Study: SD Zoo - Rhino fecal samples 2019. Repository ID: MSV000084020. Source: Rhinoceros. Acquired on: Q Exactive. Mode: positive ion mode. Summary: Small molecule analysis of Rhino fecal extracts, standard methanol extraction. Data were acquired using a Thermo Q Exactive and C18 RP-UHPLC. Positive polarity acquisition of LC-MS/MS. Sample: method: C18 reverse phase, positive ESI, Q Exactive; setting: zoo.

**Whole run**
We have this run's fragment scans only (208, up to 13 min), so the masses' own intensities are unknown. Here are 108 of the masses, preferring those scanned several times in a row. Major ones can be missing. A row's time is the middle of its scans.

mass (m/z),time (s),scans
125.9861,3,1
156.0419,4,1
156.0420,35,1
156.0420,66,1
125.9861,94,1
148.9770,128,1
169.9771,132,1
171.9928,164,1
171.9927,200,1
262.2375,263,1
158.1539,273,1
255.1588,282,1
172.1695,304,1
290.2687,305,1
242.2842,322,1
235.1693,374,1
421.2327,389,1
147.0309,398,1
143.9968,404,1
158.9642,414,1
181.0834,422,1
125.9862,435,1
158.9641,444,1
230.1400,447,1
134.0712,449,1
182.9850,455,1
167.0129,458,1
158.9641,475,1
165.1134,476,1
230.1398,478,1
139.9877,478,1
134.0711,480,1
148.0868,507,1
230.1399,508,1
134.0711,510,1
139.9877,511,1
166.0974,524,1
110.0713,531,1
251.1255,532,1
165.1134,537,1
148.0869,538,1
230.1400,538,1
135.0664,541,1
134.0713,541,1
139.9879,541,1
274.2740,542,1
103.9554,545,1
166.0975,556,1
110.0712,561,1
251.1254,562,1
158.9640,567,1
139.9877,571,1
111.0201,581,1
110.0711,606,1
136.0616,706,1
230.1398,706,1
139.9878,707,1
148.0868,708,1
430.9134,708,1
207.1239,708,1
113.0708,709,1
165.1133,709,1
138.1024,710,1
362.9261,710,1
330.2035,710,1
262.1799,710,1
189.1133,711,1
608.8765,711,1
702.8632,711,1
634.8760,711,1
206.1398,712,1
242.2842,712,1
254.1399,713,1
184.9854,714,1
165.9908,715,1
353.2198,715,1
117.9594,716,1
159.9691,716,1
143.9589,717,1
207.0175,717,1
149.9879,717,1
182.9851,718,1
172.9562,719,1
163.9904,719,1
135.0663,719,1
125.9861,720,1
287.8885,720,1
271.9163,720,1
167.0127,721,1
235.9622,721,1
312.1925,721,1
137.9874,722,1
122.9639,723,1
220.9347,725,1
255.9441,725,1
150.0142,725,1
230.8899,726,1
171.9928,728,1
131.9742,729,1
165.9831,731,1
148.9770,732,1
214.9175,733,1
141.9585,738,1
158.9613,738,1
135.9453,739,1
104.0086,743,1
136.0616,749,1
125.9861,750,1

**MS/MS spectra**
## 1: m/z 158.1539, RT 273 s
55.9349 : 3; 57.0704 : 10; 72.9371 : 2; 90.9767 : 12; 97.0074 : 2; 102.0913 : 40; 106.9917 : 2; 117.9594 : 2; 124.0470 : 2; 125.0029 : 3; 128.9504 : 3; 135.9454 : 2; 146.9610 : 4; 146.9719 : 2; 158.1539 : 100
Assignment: Losses from the precursor: C4H8 to 102.0913. C9H20NO+; most likely C9H19NO as [M+H]+. No structure assigned. This scan alone may not settle the call.
Candidates for C9H19NO [M+H]+, with the chance of each: 0.05 3-methyl-N-(2-methylpropyl)butanamide, CC(C)CNC(=O)CC(C)C; 0.05 N-(2-methylpropyl)pentanamide, CCCCC(=O)NCC(C)C; 0.04 N,N-dibutylformamide, CCCCN(C=O)CCCC; 0.86 not listed

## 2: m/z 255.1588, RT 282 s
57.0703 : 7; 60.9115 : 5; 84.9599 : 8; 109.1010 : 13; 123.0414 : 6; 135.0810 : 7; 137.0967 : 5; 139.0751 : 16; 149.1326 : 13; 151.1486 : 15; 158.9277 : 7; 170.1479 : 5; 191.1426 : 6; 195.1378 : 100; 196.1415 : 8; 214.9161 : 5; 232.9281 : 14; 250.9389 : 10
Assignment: Losses from the precursor: C2H4O2 to 195.1378, C6H10O4 to 109.1010. Assigned ions: 195.1378 C12H19O2+, 151.1486 C11H19+, 149.1326 C11H17+, 139.0751 C8H11O2+, 135.0810 C9H11O+, 109.1010 C8H13+. C14H23O4+; most likely C14H22O4 as [M+H]+. No structure assigned.

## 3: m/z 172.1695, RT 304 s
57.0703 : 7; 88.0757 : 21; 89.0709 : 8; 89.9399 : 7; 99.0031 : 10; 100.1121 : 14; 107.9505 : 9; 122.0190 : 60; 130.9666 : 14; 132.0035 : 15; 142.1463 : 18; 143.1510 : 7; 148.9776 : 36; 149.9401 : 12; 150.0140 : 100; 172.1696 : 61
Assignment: Assigned product ions: 100.1121 C6H14N+, 88.0757 C4H10NO+. C10H22NO+; most likely C10H21NO as [M+H]+. No structure assigned. Much of the strong signal is not assigned to this ion.

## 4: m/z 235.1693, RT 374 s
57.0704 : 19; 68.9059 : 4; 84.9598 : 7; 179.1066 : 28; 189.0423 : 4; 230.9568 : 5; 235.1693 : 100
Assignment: Losses from the precursor: C4H8 to 179.1066. Peaks explained: 179.1066 C11H15O2+, 57.0704 C4H9+. [M+H]+ of C15H22O2, probably 3,5-Ditert-butyl-4-hydroxybenzaldehyde, CC(C)(C)c1cc(C=O)cc(C(C)(C)C)c1O.
Candidates for C15H22O2 [M+H]+, with the chance of each: 0.75 3,5-Ditert-butyl-4-hydroxybenzaldehyde, CC(C)(C)c1cc(C=O)cc(C(C)(C)C)c1O; 0.11 3,5-Di-tert-butylsalicylaldehyde, CC(C)(C)c1cc(C=O)c(O)c(C(C)(C)C)c1; 0.14 not listed

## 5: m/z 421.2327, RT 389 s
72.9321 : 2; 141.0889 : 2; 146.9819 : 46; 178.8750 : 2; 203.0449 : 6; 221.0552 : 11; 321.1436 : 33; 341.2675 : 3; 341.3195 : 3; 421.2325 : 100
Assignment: Fragments: 321.1436 C12H27NaO6P+, 221.0552 C6H15NaO5P+, 203.0449 C6H13NaO4P+, 146.9819 C2H5NaO4P+. C18H39NaO7P+; most likely C18H39O7P as [M+Na]+. No structure assigned.
Candidates for C18H39O7P [M+Na]+, with the chance of each: 0.17 Tri(butoxyethyl)phosphate, CCCCOCCOP(=O)(OCCOCCCC)OCCOCCCC; 0.83 not listed

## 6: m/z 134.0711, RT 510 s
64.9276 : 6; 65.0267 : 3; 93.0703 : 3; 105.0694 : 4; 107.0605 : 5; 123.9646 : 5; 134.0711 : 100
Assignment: Losses from the precursor: HCN to 107.0605. C7H8N3+; most likely C7H7N3 as [M+H]+. No structure assigned.

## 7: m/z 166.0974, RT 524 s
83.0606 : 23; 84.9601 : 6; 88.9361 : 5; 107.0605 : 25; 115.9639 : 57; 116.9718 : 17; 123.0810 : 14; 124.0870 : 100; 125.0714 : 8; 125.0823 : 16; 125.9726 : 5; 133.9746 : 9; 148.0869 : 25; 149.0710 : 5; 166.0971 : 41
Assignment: Assigned ions: 148.0869 C8H10N3+, 124.0870 C6H10N3+, 107.0605 C6H7N2+. C8H12N3O+; most likely C8H11N3O as [M+H]+. No structure assigned.

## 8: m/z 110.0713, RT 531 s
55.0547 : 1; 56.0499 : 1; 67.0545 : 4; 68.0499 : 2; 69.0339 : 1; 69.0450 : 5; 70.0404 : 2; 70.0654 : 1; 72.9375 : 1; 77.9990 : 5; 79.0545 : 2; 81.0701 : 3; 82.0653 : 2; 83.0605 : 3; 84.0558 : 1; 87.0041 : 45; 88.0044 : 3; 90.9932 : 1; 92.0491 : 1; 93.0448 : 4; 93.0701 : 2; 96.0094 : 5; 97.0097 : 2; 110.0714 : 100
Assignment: C5H8N3+; most likely C5H7N3 as [M+H]+. No structure assigned.

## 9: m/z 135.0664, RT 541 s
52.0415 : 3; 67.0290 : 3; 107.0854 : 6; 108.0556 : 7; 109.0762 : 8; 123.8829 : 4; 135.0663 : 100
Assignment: Losses from the precursor: HCN to 108.0556. C6H7N4+; most likely C6H6N4 as [M+H]+. No structure assigned.

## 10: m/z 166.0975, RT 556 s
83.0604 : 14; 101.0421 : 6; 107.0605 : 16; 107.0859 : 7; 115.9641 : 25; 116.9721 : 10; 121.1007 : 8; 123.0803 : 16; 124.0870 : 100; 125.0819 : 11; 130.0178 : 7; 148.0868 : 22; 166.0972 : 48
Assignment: C8H12N3O+; most likely C8H11N3O as [M+H]+. No structure assigned.

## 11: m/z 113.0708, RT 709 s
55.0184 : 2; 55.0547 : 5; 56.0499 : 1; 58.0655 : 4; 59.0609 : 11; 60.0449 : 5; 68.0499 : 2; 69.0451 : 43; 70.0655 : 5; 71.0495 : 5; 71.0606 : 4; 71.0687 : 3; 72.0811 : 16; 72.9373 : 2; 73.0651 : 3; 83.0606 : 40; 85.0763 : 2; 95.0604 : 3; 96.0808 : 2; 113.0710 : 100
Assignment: Losses from the precursor: CH2O to 83.0606, HNCO to 70.0655. Fragments: 83.0606 C4H7N2+, 69.0451 C3H5N2+. C5H9N2O+; most likely C5H8N2O as [M+H]+. No structure assigned.
Candidates for C5H8N2O [M+H]+, with the chance of each: 0.17 OCCn1ccnc1; 0.83 not listed

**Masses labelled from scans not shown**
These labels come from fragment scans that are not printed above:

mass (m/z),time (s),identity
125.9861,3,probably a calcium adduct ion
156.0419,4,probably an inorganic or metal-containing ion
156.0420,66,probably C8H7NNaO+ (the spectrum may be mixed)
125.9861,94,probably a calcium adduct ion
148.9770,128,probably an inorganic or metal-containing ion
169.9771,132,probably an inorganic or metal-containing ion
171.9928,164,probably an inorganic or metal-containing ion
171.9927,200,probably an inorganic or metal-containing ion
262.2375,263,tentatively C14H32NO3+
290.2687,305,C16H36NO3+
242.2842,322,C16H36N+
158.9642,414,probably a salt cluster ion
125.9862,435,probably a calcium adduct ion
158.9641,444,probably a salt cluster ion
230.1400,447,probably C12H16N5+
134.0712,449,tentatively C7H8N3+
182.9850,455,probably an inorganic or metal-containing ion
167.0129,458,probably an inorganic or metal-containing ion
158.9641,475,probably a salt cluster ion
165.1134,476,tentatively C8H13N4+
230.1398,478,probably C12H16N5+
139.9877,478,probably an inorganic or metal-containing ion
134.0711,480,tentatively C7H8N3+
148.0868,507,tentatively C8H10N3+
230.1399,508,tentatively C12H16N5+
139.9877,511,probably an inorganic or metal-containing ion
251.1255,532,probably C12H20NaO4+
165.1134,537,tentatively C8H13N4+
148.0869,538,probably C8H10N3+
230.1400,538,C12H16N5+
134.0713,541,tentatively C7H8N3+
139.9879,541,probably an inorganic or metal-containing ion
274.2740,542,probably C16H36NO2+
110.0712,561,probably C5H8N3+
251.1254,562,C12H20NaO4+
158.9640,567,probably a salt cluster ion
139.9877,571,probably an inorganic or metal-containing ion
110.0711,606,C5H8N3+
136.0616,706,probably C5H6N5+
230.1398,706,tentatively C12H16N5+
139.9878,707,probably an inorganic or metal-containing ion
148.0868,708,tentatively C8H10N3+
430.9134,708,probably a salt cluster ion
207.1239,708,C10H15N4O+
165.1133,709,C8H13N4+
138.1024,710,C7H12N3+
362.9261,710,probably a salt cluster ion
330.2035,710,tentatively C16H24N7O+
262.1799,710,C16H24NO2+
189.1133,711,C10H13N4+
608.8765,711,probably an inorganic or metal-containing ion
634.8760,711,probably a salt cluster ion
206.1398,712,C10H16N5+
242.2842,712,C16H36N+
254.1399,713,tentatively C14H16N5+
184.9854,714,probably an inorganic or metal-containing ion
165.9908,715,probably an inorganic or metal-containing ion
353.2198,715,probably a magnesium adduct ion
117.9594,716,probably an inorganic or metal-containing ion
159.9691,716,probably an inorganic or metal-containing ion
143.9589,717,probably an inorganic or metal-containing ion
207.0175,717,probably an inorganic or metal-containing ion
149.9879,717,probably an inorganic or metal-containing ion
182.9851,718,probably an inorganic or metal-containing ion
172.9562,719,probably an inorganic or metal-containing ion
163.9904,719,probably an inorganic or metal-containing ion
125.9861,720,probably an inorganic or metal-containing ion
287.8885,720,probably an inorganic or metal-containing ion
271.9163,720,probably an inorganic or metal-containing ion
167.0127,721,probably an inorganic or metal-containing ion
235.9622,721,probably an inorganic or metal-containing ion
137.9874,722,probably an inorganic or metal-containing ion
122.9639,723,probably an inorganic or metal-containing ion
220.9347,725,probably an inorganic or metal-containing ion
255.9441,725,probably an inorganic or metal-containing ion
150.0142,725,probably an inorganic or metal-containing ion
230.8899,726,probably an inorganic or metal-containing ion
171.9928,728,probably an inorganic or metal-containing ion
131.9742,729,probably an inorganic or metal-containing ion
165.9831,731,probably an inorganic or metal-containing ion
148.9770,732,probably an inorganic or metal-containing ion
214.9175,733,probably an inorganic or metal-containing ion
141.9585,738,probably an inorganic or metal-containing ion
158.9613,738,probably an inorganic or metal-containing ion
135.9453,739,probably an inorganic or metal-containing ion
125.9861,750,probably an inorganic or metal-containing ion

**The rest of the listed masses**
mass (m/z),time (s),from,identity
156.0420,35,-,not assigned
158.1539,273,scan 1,probably C9H19NO [M+H]+
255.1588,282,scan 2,probably C14H22O4 [M+H]+
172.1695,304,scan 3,probably C10H21NO [M+H]+ (the spectrum may be mixed)
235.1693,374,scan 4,"likely 3,5-Ditert-butyl-4-hydroxybenzaldehyde, C15H22O2 [M+H]+, usually a lab contaminant"
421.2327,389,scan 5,probably C18H39O7P [M+Na]+
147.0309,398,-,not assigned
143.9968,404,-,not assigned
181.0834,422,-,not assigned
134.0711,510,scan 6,probably C7H7N3 [M+H]+
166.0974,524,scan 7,probably C8H11N3O [M+H]+
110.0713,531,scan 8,probably C5H7N3 [M+H]+
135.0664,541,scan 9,probably C6H6N4 [M+H]+
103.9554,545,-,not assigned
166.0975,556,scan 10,probably C8H11N3O [M+H]+
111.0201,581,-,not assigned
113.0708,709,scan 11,probably C5H8N2O [M+H]+
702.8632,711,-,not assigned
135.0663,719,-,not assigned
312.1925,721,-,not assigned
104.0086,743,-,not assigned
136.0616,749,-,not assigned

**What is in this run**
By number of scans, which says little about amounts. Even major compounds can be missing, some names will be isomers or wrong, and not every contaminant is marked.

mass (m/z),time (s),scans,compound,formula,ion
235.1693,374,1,"likely 3,5-Ditert-butyl-4-hydroxybenzaldehyde, usually a lab contaminant",C15H22O2,[M+H]+